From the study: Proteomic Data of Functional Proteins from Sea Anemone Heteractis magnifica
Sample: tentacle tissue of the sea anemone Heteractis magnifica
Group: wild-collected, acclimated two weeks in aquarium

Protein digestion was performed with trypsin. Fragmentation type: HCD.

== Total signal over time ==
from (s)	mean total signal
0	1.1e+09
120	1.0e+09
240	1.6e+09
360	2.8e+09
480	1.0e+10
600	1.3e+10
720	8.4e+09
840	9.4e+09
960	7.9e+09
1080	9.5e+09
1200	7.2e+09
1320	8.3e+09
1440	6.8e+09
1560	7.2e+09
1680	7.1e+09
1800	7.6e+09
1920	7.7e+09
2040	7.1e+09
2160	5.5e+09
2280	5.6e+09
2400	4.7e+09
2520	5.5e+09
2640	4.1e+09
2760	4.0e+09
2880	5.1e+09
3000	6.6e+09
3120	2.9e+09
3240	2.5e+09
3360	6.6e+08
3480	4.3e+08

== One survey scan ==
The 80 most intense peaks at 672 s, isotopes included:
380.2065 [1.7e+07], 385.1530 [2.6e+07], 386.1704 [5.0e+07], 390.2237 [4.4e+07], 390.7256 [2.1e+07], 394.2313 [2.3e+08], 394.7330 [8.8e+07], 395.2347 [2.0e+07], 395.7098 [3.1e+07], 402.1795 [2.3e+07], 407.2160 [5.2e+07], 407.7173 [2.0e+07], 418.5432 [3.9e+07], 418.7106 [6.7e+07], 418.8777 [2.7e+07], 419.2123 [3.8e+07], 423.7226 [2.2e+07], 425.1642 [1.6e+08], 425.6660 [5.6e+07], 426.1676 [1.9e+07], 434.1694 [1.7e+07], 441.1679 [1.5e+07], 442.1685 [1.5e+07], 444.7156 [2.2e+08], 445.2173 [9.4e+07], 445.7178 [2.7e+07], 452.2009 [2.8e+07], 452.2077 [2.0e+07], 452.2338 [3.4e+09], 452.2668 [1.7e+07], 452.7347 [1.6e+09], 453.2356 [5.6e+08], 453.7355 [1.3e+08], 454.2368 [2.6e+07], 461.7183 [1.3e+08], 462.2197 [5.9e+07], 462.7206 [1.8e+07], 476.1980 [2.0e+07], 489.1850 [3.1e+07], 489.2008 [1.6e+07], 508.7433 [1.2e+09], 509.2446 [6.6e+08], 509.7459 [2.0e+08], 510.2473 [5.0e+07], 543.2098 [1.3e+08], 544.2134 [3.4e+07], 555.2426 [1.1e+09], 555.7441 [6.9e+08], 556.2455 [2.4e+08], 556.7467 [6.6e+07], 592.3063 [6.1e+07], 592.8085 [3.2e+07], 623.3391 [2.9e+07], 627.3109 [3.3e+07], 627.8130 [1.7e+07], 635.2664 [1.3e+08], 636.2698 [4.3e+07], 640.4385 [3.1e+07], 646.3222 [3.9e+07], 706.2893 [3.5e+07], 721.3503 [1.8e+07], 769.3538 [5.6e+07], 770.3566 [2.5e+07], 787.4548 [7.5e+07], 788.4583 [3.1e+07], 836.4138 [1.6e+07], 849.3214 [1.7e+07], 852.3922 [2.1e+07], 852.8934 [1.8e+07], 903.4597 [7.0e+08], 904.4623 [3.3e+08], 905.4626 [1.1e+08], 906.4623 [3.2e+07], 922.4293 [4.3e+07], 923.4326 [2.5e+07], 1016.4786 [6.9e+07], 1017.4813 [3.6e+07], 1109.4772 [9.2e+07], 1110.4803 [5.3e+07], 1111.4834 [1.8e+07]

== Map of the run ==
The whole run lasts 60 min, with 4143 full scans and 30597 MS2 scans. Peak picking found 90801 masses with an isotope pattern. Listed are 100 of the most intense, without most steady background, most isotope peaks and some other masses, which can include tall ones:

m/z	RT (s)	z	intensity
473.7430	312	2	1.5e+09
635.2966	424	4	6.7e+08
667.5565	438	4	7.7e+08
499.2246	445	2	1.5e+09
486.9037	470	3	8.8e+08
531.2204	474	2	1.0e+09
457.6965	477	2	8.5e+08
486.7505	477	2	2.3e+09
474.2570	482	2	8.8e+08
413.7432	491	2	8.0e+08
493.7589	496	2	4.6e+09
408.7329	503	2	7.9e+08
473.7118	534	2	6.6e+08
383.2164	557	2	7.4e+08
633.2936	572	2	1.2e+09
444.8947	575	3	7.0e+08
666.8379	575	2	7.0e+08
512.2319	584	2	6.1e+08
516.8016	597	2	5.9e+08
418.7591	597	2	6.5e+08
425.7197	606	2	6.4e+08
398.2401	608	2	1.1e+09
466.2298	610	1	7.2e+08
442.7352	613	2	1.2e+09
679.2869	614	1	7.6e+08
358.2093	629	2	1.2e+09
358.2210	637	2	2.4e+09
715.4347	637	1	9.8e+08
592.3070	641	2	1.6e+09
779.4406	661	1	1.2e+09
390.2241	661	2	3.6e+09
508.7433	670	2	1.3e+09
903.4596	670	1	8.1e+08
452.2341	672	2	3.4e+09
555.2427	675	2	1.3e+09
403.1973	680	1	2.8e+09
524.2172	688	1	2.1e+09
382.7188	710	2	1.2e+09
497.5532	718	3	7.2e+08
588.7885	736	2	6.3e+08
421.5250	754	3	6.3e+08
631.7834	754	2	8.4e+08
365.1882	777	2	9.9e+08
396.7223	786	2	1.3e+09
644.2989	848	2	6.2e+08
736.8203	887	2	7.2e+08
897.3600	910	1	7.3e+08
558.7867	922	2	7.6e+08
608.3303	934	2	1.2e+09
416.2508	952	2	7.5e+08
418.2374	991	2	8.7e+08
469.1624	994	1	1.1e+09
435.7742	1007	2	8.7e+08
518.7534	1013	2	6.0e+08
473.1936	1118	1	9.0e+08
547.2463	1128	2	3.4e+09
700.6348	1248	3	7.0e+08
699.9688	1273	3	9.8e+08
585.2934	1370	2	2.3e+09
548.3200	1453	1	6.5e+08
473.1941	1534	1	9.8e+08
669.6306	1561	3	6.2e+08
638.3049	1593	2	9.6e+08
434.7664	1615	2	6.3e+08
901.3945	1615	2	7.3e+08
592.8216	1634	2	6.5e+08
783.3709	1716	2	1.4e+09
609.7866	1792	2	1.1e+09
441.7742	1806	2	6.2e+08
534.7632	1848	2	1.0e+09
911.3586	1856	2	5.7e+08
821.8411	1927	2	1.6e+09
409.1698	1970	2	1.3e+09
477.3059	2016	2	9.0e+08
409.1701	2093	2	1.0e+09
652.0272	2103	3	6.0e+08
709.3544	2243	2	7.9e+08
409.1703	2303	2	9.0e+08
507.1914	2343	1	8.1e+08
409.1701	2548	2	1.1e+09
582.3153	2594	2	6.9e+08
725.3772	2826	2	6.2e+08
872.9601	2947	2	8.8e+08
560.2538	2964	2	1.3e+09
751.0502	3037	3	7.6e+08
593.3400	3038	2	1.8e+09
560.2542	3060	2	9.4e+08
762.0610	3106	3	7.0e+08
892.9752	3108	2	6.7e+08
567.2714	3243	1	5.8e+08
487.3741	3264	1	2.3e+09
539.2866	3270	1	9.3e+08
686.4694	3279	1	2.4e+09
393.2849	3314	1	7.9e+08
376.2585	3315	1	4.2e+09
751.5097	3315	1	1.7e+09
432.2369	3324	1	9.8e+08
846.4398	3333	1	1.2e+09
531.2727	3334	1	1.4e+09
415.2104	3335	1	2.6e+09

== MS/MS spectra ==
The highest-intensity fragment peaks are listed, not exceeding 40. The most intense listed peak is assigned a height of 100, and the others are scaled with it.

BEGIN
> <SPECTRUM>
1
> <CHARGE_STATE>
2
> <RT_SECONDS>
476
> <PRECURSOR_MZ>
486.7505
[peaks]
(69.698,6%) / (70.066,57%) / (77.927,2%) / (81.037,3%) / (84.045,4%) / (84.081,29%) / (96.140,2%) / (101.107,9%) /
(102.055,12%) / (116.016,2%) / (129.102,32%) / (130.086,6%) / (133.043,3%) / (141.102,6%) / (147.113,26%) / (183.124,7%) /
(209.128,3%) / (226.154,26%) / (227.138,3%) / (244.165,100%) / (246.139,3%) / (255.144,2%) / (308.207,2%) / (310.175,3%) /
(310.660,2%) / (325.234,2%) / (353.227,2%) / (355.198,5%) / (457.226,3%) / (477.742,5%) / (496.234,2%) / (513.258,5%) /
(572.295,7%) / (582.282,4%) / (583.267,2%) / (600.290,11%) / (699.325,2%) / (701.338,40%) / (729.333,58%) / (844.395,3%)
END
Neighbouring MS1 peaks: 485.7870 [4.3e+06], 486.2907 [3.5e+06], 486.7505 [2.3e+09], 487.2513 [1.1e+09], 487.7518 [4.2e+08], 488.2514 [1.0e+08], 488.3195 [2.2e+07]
Fragment ions: Imm-P (70.066); Imm-E-18 (84.045); Imm-K-17 (84.081); Imm-K (101.107); Imm-E (102.055); y1-18 (129.102); y1-17 (130.086); Imm-C(cam) (133.043); y1 (147.113); b1 (183.124); y2-18 (226.154); y2-17 (227.138); y2 (244.165); a3 (325.234); b3 (353.227); y3-18 (355.198); p-18^2 (477.742); b4-17 (496.234); b4 (513.258); a5 (572.295); b5-18 (582.282); b5-17 (583.267); b5 (600.290); a6 (701.338); b6 (729.333)
Top candidate: (+26.02)-RGIC(+57.02)SEPK
Est. probability: 85%
Could also be: none

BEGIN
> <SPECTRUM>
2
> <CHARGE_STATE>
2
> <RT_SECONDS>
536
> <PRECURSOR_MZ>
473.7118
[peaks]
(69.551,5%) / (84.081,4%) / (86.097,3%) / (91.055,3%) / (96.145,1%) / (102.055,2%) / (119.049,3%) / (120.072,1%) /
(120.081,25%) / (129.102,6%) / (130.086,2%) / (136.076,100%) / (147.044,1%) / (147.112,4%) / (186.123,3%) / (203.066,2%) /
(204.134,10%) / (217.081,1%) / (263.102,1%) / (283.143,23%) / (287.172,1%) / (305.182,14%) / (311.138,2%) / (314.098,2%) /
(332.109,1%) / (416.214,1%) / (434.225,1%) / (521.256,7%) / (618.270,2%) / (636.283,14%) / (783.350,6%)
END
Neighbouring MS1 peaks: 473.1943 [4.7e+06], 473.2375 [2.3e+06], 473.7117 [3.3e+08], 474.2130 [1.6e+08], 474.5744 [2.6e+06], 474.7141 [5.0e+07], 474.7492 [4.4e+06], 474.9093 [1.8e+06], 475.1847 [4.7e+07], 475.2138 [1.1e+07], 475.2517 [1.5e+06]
Fragment ions: Imm-K-17 (84.081); Imm-E (102.055); Imm-F (120.081); y1-18 (129.102); y1-17 (130.086); Imm-Y (136.076); y1 (147.112); y2-18 (186.123); DS internal (203.066); y2 (204.134); SE internal (217.081); FD internal (263.102); a2 (283.143); y3-18 (287.172); y3 (305.182); b2 (311.138); DSE-18 internal (314.098); DSE internal (332.109); y4-18 (416.214); y4 (434.225); y5 (521.256); y6-18 (618.270); y6 (636.283); y7 (783.350)
Top candidate: YFDSETGK
Est. probability: 99%
Could also be: none

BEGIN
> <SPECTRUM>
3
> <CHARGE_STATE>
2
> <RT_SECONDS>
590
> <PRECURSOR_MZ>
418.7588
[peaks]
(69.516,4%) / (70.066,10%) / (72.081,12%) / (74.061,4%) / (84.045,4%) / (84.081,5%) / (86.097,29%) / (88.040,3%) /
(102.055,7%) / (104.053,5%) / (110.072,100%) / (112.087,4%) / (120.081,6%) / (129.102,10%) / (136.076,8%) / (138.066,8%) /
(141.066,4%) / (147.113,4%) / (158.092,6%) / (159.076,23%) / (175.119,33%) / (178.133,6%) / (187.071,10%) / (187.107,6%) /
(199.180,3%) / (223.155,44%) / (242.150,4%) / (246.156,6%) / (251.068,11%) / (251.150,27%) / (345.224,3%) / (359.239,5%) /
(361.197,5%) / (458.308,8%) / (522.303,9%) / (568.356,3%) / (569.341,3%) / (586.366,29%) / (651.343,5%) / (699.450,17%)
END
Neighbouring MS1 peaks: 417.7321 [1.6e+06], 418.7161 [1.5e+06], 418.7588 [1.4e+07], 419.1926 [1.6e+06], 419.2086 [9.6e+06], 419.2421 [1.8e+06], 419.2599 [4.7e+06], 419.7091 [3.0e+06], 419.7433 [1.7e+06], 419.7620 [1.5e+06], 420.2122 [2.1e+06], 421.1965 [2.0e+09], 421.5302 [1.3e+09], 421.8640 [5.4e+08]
Fragment ions: Imm-V (72.081); Imm-Q-17 (84.045); Imm-L/I (86.097); Imm-H (110.072); Imm-R-17 (112.087); y1-17 (158.092); y1 (175.119); a2 (223.155); LQ internal (242.150); b2 (251.150); y3 (345.224); b3-18 (361.197); y4 (458.308); y5-17 (569.341); y5 (586.366); y6 (699.450)
Top candidate: HLQLAVR
Est. probability: 98%
Could also be: none

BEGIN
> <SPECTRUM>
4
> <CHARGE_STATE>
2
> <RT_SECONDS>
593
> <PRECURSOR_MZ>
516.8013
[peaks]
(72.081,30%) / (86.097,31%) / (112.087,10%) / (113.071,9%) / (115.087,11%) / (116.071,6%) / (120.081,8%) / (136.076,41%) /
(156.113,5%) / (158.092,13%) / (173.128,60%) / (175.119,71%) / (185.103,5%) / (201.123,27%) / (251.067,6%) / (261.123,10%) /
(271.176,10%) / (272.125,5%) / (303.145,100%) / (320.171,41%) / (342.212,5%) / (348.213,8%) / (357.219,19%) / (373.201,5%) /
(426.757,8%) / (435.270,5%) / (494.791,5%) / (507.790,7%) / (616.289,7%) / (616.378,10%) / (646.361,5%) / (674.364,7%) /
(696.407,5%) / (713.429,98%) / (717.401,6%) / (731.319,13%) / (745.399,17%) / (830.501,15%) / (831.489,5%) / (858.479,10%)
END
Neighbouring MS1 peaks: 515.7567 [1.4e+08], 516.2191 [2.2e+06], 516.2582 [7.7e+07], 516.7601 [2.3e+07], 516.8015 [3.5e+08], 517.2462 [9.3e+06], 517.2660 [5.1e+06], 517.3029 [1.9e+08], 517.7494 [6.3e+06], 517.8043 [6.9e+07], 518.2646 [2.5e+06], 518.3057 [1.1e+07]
Fragment ions: Imm-V (72.081); Imm-L/I (86.097); Imm-R-17 (112.087); Imm-Y (136.076); y1-17 (158.092); TV-28 internal (173.128); y1 (175.119); TV internal (201.123); y2-17 (271.176); b2-17 (303.145); b2 (320.171); y3-17 (342.212); y7-18^2 (348.213); y7^2 (357.219); b7^2 (373.201); y8-17^2 (426.757); y8^2 (435.270); y6 (616.378); b6 (674.364); y7-17 (696.407); y7 (713.429); a7 (717.401); b7 (745.399); b8 (858.479)
Top candidate: YRPGTVALR
Est. probability: 99%
Could also be: none

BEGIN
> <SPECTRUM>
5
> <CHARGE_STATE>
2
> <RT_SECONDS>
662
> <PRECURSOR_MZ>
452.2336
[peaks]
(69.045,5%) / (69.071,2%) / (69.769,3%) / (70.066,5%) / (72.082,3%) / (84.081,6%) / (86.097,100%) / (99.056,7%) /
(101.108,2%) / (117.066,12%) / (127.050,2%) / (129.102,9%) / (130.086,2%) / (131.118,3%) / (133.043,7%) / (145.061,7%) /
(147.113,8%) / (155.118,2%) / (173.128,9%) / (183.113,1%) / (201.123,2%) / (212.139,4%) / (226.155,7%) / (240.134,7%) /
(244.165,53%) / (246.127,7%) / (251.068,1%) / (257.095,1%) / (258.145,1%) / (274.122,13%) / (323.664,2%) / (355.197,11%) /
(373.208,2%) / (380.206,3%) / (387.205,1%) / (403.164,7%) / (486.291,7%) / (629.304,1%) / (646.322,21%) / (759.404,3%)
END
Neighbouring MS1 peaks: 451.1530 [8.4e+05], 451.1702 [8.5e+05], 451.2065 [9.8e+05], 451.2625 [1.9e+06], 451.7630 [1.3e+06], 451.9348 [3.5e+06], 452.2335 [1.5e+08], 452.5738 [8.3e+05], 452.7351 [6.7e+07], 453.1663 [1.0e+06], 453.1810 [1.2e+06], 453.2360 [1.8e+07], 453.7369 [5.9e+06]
Fragment ions: Imm-P (70.066); Imm-K-17 (84.081); Imm-L/I (86.097); Imm-K (101.108); a2 (117.066); b2-18 (127.050); y1-18 (129.102); y1-17 (130.086); Imm-C(cam) (133.043); b2 (145.061); y1 (147.113); SI-28 internal (173.128); SI-18 internal (183.113); SI internal (201.123); y2-18 (226.155); b3-18 (240.134); y2 (244.165); IC(+57.02)-28 internal (246.127); b3 (258.145); IC(+57.02) internal (274.122); y5^2 (323.664); y3-18 (355.197); y3 (373.208); y6^2 (380.206); IC(+57.02)L internal (387.205); C(+57.02)LE internal (403.164); y4 (486.291); y5 (646.322); y6 (759.404)
Top candidate: GSIC(+57.02)LEPK
Est. probability: 99%
Could also be: none

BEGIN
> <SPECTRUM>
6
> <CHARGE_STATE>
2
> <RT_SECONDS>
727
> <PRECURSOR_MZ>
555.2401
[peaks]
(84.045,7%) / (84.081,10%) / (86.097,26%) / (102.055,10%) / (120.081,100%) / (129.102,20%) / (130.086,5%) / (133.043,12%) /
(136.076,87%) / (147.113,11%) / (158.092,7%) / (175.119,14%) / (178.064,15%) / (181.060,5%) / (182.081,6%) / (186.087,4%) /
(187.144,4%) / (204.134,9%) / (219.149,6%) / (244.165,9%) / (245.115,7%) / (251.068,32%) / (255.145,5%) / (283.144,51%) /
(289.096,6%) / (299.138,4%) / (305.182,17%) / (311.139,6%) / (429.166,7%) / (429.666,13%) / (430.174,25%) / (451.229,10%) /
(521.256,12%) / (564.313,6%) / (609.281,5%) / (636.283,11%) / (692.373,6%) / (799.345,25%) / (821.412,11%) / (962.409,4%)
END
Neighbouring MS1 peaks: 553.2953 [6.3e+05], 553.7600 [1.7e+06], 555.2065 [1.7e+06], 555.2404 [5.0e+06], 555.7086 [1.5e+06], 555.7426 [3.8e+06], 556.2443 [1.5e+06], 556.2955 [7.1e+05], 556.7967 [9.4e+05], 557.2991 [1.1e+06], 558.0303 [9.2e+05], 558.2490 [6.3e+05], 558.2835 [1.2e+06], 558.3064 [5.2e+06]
Fragment ions: Imm-E-18 (84.045); Imm-K-17 (84.081); Imm-E (102.055); Imm-F (120.081); y1-18 (129.102); y1-17 (130.086); Imm-Y (136.076); y1 (147.113); y2 (204.134); a2 (283.144); y3 (305.182); b2 (311.139); y5 (521.256); y6 (636.283); y7 (799.345); y8 (962.409)
Top candidate: FYYDSETGK
Est. probability: 90%
Could also be: none

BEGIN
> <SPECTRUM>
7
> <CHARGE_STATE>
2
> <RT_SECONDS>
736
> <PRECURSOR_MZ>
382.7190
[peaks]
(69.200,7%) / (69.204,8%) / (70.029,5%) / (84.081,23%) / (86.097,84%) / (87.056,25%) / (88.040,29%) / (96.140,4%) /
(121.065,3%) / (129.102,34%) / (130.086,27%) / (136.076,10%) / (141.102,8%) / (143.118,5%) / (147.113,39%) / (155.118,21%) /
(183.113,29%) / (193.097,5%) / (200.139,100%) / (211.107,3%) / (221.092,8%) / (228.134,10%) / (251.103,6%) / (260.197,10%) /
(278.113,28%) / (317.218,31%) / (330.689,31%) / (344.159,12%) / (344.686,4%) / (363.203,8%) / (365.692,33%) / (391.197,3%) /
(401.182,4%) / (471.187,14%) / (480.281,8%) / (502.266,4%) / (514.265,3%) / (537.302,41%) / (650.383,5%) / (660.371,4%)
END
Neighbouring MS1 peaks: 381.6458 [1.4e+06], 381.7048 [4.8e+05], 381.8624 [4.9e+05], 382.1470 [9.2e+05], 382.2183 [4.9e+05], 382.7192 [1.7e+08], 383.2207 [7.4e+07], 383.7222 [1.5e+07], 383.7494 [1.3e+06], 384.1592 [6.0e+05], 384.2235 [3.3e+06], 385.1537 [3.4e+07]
Fragment ions: Imm-K-17 (84.081); Imm-L/I (86.097); a1 (87.056); y1-18 (129.102); y1-17 (130.086); Imm-Y (136.076); y1 (147.113); GY-28 internal (193.097); a2 (200.139); b2-17 (211.107); GY internal (221.092); b2 (228.134); y2 (260.197); GYG internal (278.113); y3 (317.218); LGYG internal (391.197); y4 (480.281); y5 (537.302); y6 (650.383)
Top candidate: NLGYGLK
Est. probability: 99%
Could also be: none

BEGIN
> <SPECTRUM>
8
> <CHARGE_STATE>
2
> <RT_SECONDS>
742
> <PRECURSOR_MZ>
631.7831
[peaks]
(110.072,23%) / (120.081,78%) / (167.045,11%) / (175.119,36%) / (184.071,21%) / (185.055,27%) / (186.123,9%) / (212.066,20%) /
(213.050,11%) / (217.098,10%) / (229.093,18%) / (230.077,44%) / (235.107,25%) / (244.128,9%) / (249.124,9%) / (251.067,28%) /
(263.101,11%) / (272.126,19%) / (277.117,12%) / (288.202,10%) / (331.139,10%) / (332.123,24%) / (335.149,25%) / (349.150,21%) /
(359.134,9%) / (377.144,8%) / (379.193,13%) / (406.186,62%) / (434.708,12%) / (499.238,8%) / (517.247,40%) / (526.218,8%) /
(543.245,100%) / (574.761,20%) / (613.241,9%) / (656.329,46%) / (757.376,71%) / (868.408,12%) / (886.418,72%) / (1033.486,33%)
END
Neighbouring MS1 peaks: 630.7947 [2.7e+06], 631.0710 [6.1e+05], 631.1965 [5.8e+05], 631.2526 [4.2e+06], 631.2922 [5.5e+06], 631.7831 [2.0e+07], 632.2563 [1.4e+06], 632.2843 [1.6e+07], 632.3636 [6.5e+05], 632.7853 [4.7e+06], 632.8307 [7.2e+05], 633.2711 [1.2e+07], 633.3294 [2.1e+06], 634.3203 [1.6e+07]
Fragment ions: Imm-H (110.072); Imm-F (120.081); y1 (175.119); b2-18 (212.066); b2-17 (213.050); b2 (230.077); N(+0.98)F-28 internal (235.107); FE-28 internal (249.124); N(+0.98)F internal (263.101); FE internal (277.117); y2 (335.149); a3 (349.150); b3-18 (359.134); b3 (377.144); y6^2 (379.193); y3 (406.186); y7-18^2 (434.708); y8^2 (517.247); y4-17 (526.218); y4 (543.245); y9^2 (574.761); y5 (656.329); y6 (757.376); y7-18 (868.408); y7 (886.418); y8 (1033.486)
Top candidate: NN(+0.98)FETLHAC(+57.02)R
Est. probability: 90%
Could also be: N(+0.98)NFETLHAC(+57.02)R, probability 10%

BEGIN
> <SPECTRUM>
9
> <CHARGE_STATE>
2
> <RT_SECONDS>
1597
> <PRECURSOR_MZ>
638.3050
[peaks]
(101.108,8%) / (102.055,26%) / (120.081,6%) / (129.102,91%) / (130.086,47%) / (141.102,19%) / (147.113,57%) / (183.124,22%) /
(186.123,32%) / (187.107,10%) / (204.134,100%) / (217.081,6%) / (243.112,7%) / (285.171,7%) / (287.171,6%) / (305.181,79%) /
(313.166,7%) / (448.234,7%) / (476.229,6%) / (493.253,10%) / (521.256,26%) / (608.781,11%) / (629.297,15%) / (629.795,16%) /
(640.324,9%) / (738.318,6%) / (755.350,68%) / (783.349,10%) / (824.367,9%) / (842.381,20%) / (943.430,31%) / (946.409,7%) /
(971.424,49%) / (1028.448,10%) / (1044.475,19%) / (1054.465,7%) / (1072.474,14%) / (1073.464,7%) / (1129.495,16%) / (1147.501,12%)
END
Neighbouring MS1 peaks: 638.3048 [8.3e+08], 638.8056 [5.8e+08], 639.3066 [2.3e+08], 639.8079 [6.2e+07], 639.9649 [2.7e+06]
Relative to scan 2, this peptide measures about 329.19 Da heavier. Shared peaks include scan 2's y1, y2, y3, y5 and y7. Shifted by that mass: that scan's b2 to 640.324 (b4 here).
Fragment ions: Imm-K (101.108); Imm-E (102.055); Imm-F (120.081); y1-18 (129.102); y1-17 (130.086); y1 (147.113); b1 (183.124); y2-18 (186.123); y2-17 (187.107); y2 (204.134); SE internal (217.081); y3-18 (287.171); y3 (305.181); b2-17 (313.166); b3-17 (476.229); b3 (493.253); y5 (521.256); p-18^2 (629.297); p-17^2 (629.795); b4 (640.324); b5-17 (738.318); b5 (755.350); y7 (783.349); b6-18 (824.367); b6 (842.381); a7 (943.430); y8 (946.409); b7 (971.424); a8 (1044.475); b8-18 (1054.465); b8 (1072.474); b9 (1129.495)
Top candidate: (+26.02)-RFYFDSETGK
Est. probability: 90%
Could also be: none

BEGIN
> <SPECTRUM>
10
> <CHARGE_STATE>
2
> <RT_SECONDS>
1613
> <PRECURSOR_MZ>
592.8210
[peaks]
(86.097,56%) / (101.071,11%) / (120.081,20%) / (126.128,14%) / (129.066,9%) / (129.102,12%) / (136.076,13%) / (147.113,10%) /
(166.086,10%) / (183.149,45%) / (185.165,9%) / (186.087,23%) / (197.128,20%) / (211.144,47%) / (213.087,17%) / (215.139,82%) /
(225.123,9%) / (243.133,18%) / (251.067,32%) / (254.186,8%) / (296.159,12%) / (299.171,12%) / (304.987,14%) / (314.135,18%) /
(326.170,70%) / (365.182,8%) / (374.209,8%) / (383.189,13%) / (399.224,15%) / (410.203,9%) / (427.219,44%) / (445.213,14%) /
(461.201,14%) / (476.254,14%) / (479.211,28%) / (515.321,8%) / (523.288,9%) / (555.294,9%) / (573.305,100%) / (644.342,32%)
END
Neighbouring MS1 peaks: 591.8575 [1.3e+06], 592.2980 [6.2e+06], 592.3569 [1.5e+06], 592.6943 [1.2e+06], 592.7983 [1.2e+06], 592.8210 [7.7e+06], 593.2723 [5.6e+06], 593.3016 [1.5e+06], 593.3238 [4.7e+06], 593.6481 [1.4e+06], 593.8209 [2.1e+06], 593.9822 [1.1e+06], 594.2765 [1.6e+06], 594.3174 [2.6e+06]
Fragment ions: Imm-L/I (86.097); y1-18 (129.102); y1 (147.113); a2 (215.139); b2-18 (225.123); b2 (243.133); b3-18 (296.159); IAN internal (299.171); b4-18 (410.203); y4 (476.254); b5-18 (523.288); y5-18 (555.294); y5 (573.305); y6 (644.342)
Top candidate: EIANLAPPTMK
Est. probability: 99%
Could also be: none

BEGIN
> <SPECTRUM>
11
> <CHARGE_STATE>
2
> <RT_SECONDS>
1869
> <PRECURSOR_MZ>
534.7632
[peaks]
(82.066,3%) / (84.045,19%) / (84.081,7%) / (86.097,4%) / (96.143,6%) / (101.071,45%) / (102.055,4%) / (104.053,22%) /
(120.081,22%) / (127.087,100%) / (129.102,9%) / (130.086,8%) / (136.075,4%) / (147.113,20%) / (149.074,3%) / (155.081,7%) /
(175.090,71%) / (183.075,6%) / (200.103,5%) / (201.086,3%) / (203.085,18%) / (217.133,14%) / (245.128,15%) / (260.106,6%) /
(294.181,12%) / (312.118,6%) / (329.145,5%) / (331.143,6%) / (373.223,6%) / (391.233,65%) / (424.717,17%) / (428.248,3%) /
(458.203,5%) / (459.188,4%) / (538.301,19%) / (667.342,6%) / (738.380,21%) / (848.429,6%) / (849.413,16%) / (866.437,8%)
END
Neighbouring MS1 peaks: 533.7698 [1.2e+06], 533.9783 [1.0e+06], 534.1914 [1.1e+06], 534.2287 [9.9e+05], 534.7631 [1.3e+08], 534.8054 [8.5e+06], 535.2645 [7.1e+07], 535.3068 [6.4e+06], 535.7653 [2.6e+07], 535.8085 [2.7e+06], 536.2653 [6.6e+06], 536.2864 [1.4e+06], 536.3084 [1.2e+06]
Fragment ions: Imm-E-18 (84.045); Imm-K-17 (84.081); Imm-Q (101.071); Imm-E (102.055); Imm-M (104.053); Imm-F (120.081); y1-18 (129.102); y1-17 (130.086); y1 (147.113); a2 (175.090); AE-18 internal (183.075); QA internal (200.103); AE internal (201.086); b2 (203.085); FP-28 internal (217.133); FP internal (245.128); MQ internal (260.106); y2 (294.181); QAE internal (329.145); b3 (331.143); y3-18 (373.223); y3 (391.233); y7-18^2 (424.717); y4 (538.301); y5 (667.342); y6 (738.380); y7-18 (848.429); y7-17 (849.413); y7 (866.437)
Top candidate: AMQAEFPFK
Est. probability: 99%
Could also be: none

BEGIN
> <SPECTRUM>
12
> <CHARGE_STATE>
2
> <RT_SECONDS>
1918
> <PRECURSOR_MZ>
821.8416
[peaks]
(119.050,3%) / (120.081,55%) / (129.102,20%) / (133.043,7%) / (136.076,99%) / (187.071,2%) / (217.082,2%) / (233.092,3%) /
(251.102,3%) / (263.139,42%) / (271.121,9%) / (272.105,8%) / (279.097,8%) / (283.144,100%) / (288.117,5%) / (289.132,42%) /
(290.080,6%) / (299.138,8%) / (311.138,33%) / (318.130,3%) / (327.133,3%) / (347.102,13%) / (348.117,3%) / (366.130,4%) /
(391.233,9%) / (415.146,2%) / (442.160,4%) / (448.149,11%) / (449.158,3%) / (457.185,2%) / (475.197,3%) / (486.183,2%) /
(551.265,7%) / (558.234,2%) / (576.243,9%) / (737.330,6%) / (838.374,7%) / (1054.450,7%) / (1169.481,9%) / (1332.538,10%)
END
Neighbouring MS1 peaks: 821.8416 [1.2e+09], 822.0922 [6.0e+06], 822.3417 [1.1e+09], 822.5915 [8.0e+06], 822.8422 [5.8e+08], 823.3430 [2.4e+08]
Fragment ions: Imm-F (120.081); Imm-C(cam) (133.043); Imm-Y (136.076); GE internal (187.071); SE internal (217.082); YD-28 internal (251.102); y2 (263.139); YD internal (279.097); a2 (283.144); ETG internal (288.117); C(+57.02)K internal (289.132); EC(+57.02) internal (290.080); YY-28 internal (299.138); b2 (311.138); SET internal (318.130); YY internal (327.133); GEC(+57.02) internal (347.102); YDS-18 internal (348.117); YDS internal (366.130); y3 (391.233); YYD internal (442.160); TGEC(+57.02) internal (448.149); GEC(+57.02)K internal (475.197); y4 (551.265); y6 (737.330); y7 (838.374); y9 (1054.450); y10 (1169.481); y11 (1332.538)
Top candidate: FYYDSETGEC(+57.02)KPF
Est. probability: 99%
Could also be: none

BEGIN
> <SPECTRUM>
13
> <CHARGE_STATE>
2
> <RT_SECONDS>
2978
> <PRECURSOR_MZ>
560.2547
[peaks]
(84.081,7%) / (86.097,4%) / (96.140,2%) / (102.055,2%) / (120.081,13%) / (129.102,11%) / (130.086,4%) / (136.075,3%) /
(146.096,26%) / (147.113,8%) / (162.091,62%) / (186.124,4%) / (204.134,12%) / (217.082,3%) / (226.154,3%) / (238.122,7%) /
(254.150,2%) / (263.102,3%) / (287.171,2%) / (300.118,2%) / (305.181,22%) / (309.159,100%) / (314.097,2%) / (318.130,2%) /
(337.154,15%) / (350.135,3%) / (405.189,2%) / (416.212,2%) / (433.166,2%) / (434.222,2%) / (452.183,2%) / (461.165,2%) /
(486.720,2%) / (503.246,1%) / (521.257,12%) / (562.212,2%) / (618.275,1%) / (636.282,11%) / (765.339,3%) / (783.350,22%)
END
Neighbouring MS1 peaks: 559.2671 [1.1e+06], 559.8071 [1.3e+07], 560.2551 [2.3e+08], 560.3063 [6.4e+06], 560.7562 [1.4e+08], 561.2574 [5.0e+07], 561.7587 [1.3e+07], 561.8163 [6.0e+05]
Compared with scan 9, this peptide measures about 156.10 Da lighter. Shared peaks include that scan's y1, y2, y3, y5 and y7. Shifted by that mass: scan 9's b3 to 337.154 (b2 here).
Fragment ions: Imm-K-17 (84.081); Imm-E (102.055); Imm-F (120.081); y1-18 (129.102); y1-17 (130.086); Imm-Y (136.075); a1 (146.096); y1 (147.113); y2-18 (186.124); y2 (204.134); SE internal (217.082); FD internal (263.102); y3-18 (287.171); SET-18 internal (300.118); y3 (305.181); a2 (309.159); SET internal (318.130); b2 (337.154); FDS internal (350.135); y4-18 (416.212); y4 (434.222); y5-18 (503.246); y5 (521.257); y6-18 (618.275); y6 (636.282); y7-18 (765.339); y7 (783.350)
Top candidate: (+26.02)-FYFDSETGK
Est. probability: 75%
Could also be: none

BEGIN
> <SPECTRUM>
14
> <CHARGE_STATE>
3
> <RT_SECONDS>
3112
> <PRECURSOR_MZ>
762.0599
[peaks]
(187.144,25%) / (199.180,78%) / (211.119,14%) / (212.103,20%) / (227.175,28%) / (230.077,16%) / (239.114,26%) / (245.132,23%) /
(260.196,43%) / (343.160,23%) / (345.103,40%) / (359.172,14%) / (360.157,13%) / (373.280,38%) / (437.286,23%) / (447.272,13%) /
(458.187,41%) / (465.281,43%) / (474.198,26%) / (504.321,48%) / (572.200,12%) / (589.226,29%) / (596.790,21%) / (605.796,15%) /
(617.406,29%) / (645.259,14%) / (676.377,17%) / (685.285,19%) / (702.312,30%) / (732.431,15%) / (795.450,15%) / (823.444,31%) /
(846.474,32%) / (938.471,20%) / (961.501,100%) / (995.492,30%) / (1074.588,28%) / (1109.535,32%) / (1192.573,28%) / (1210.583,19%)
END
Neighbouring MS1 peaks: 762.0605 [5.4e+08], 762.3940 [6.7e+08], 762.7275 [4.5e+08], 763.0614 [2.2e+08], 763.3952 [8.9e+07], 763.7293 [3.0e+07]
Fragment ions: y3^2 (187.144); a2 (199.180); TH-28 internal (211.119); PN internal (212.103); b2 (227.175); DN internal (230.077); TH internal (239.114); IM internal (245.132); y2 (260.196); LDN internal (343.160); DND internal (345.103); PNF internal (359.172); DIM internal (360.157); y3 (373.280); a4 (437.286); b4-18 (447.272); LDND internal (458.187); b4 (465.281); PNFN(+0.98) internal (474.198); y4 (504.321); b11-18^2 (596.790); b11^2 (605.796); y5 (617.406); PNFN(+0.98)GN internal (645.259); b6 (676.377); y6 (732.431); a7 (795.450); b7 (823.444); y7 (846.474); b8 (938.471); y8 (961.501); b9 (995.492); y9 (1074.588); b10 (1109.535); b11-18 (1192.573); b11 (1210.583)
Top candidate: IITHPNFN(+0.98)GNTLDNDIMLIK
Est. probability: 99%
Could also be: none

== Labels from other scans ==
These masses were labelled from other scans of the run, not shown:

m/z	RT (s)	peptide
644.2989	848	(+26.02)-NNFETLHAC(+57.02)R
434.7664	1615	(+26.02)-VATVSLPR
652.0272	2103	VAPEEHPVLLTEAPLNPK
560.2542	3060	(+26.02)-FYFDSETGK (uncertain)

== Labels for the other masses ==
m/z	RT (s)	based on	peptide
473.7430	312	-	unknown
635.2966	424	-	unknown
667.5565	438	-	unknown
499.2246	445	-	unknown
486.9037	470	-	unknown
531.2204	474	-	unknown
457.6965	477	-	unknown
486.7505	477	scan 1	(+26.02)-RGIC(+57.02)SEPK
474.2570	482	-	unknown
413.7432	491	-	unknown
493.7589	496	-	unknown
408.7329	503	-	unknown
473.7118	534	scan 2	YFDSETGK
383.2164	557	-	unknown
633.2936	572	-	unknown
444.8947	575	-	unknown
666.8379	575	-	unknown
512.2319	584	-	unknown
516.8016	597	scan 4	YRPGTVALR
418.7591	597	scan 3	HLQLAVR
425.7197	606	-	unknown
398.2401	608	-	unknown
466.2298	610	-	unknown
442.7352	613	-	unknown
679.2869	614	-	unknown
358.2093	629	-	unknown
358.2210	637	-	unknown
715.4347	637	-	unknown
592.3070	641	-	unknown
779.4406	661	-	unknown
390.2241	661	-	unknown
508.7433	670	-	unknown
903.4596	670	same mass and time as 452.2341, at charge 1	GSIC(+57.02)LEPK
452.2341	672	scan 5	GSIC(+57.02)LEPK
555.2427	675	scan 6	FYYDSETGK
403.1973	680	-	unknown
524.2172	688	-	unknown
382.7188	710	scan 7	NLGYGLK
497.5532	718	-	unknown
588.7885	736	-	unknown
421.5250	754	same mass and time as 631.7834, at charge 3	NN(+0.98)FETLHAC(+57.02)R (site uncertain)
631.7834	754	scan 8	NN(+0.98)FETLHAC(+57.02)R (site uncertain)
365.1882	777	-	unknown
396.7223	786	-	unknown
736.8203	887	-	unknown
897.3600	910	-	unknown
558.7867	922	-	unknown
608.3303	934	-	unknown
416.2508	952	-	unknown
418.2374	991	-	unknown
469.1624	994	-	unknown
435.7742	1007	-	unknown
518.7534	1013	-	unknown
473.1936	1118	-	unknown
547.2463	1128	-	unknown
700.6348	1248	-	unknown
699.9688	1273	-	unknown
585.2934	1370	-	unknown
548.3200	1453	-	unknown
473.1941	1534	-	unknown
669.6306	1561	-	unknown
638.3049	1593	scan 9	(+26.02)-RFYFDSETGK
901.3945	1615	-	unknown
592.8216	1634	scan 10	EIANLAPPTMK
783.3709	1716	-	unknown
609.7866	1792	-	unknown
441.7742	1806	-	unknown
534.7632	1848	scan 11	AMQAEFPFK
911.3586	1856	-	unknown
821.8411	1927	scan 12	FYYDSETGEC(+57.02)KPF
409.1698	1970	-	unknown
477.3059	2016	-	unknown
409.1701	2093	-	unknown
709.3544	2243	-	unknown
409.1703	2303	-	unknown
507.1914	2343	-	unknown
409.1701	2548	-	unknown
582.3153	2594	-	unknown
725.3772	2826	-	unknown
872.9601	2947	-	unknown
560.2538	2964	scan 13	(+26.02)-FYFDSETGK (uncertain)
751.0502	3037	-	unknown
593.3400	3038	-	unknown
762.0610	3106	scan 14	IITHPNFN(+0.98)GNTLDNDIMLIK
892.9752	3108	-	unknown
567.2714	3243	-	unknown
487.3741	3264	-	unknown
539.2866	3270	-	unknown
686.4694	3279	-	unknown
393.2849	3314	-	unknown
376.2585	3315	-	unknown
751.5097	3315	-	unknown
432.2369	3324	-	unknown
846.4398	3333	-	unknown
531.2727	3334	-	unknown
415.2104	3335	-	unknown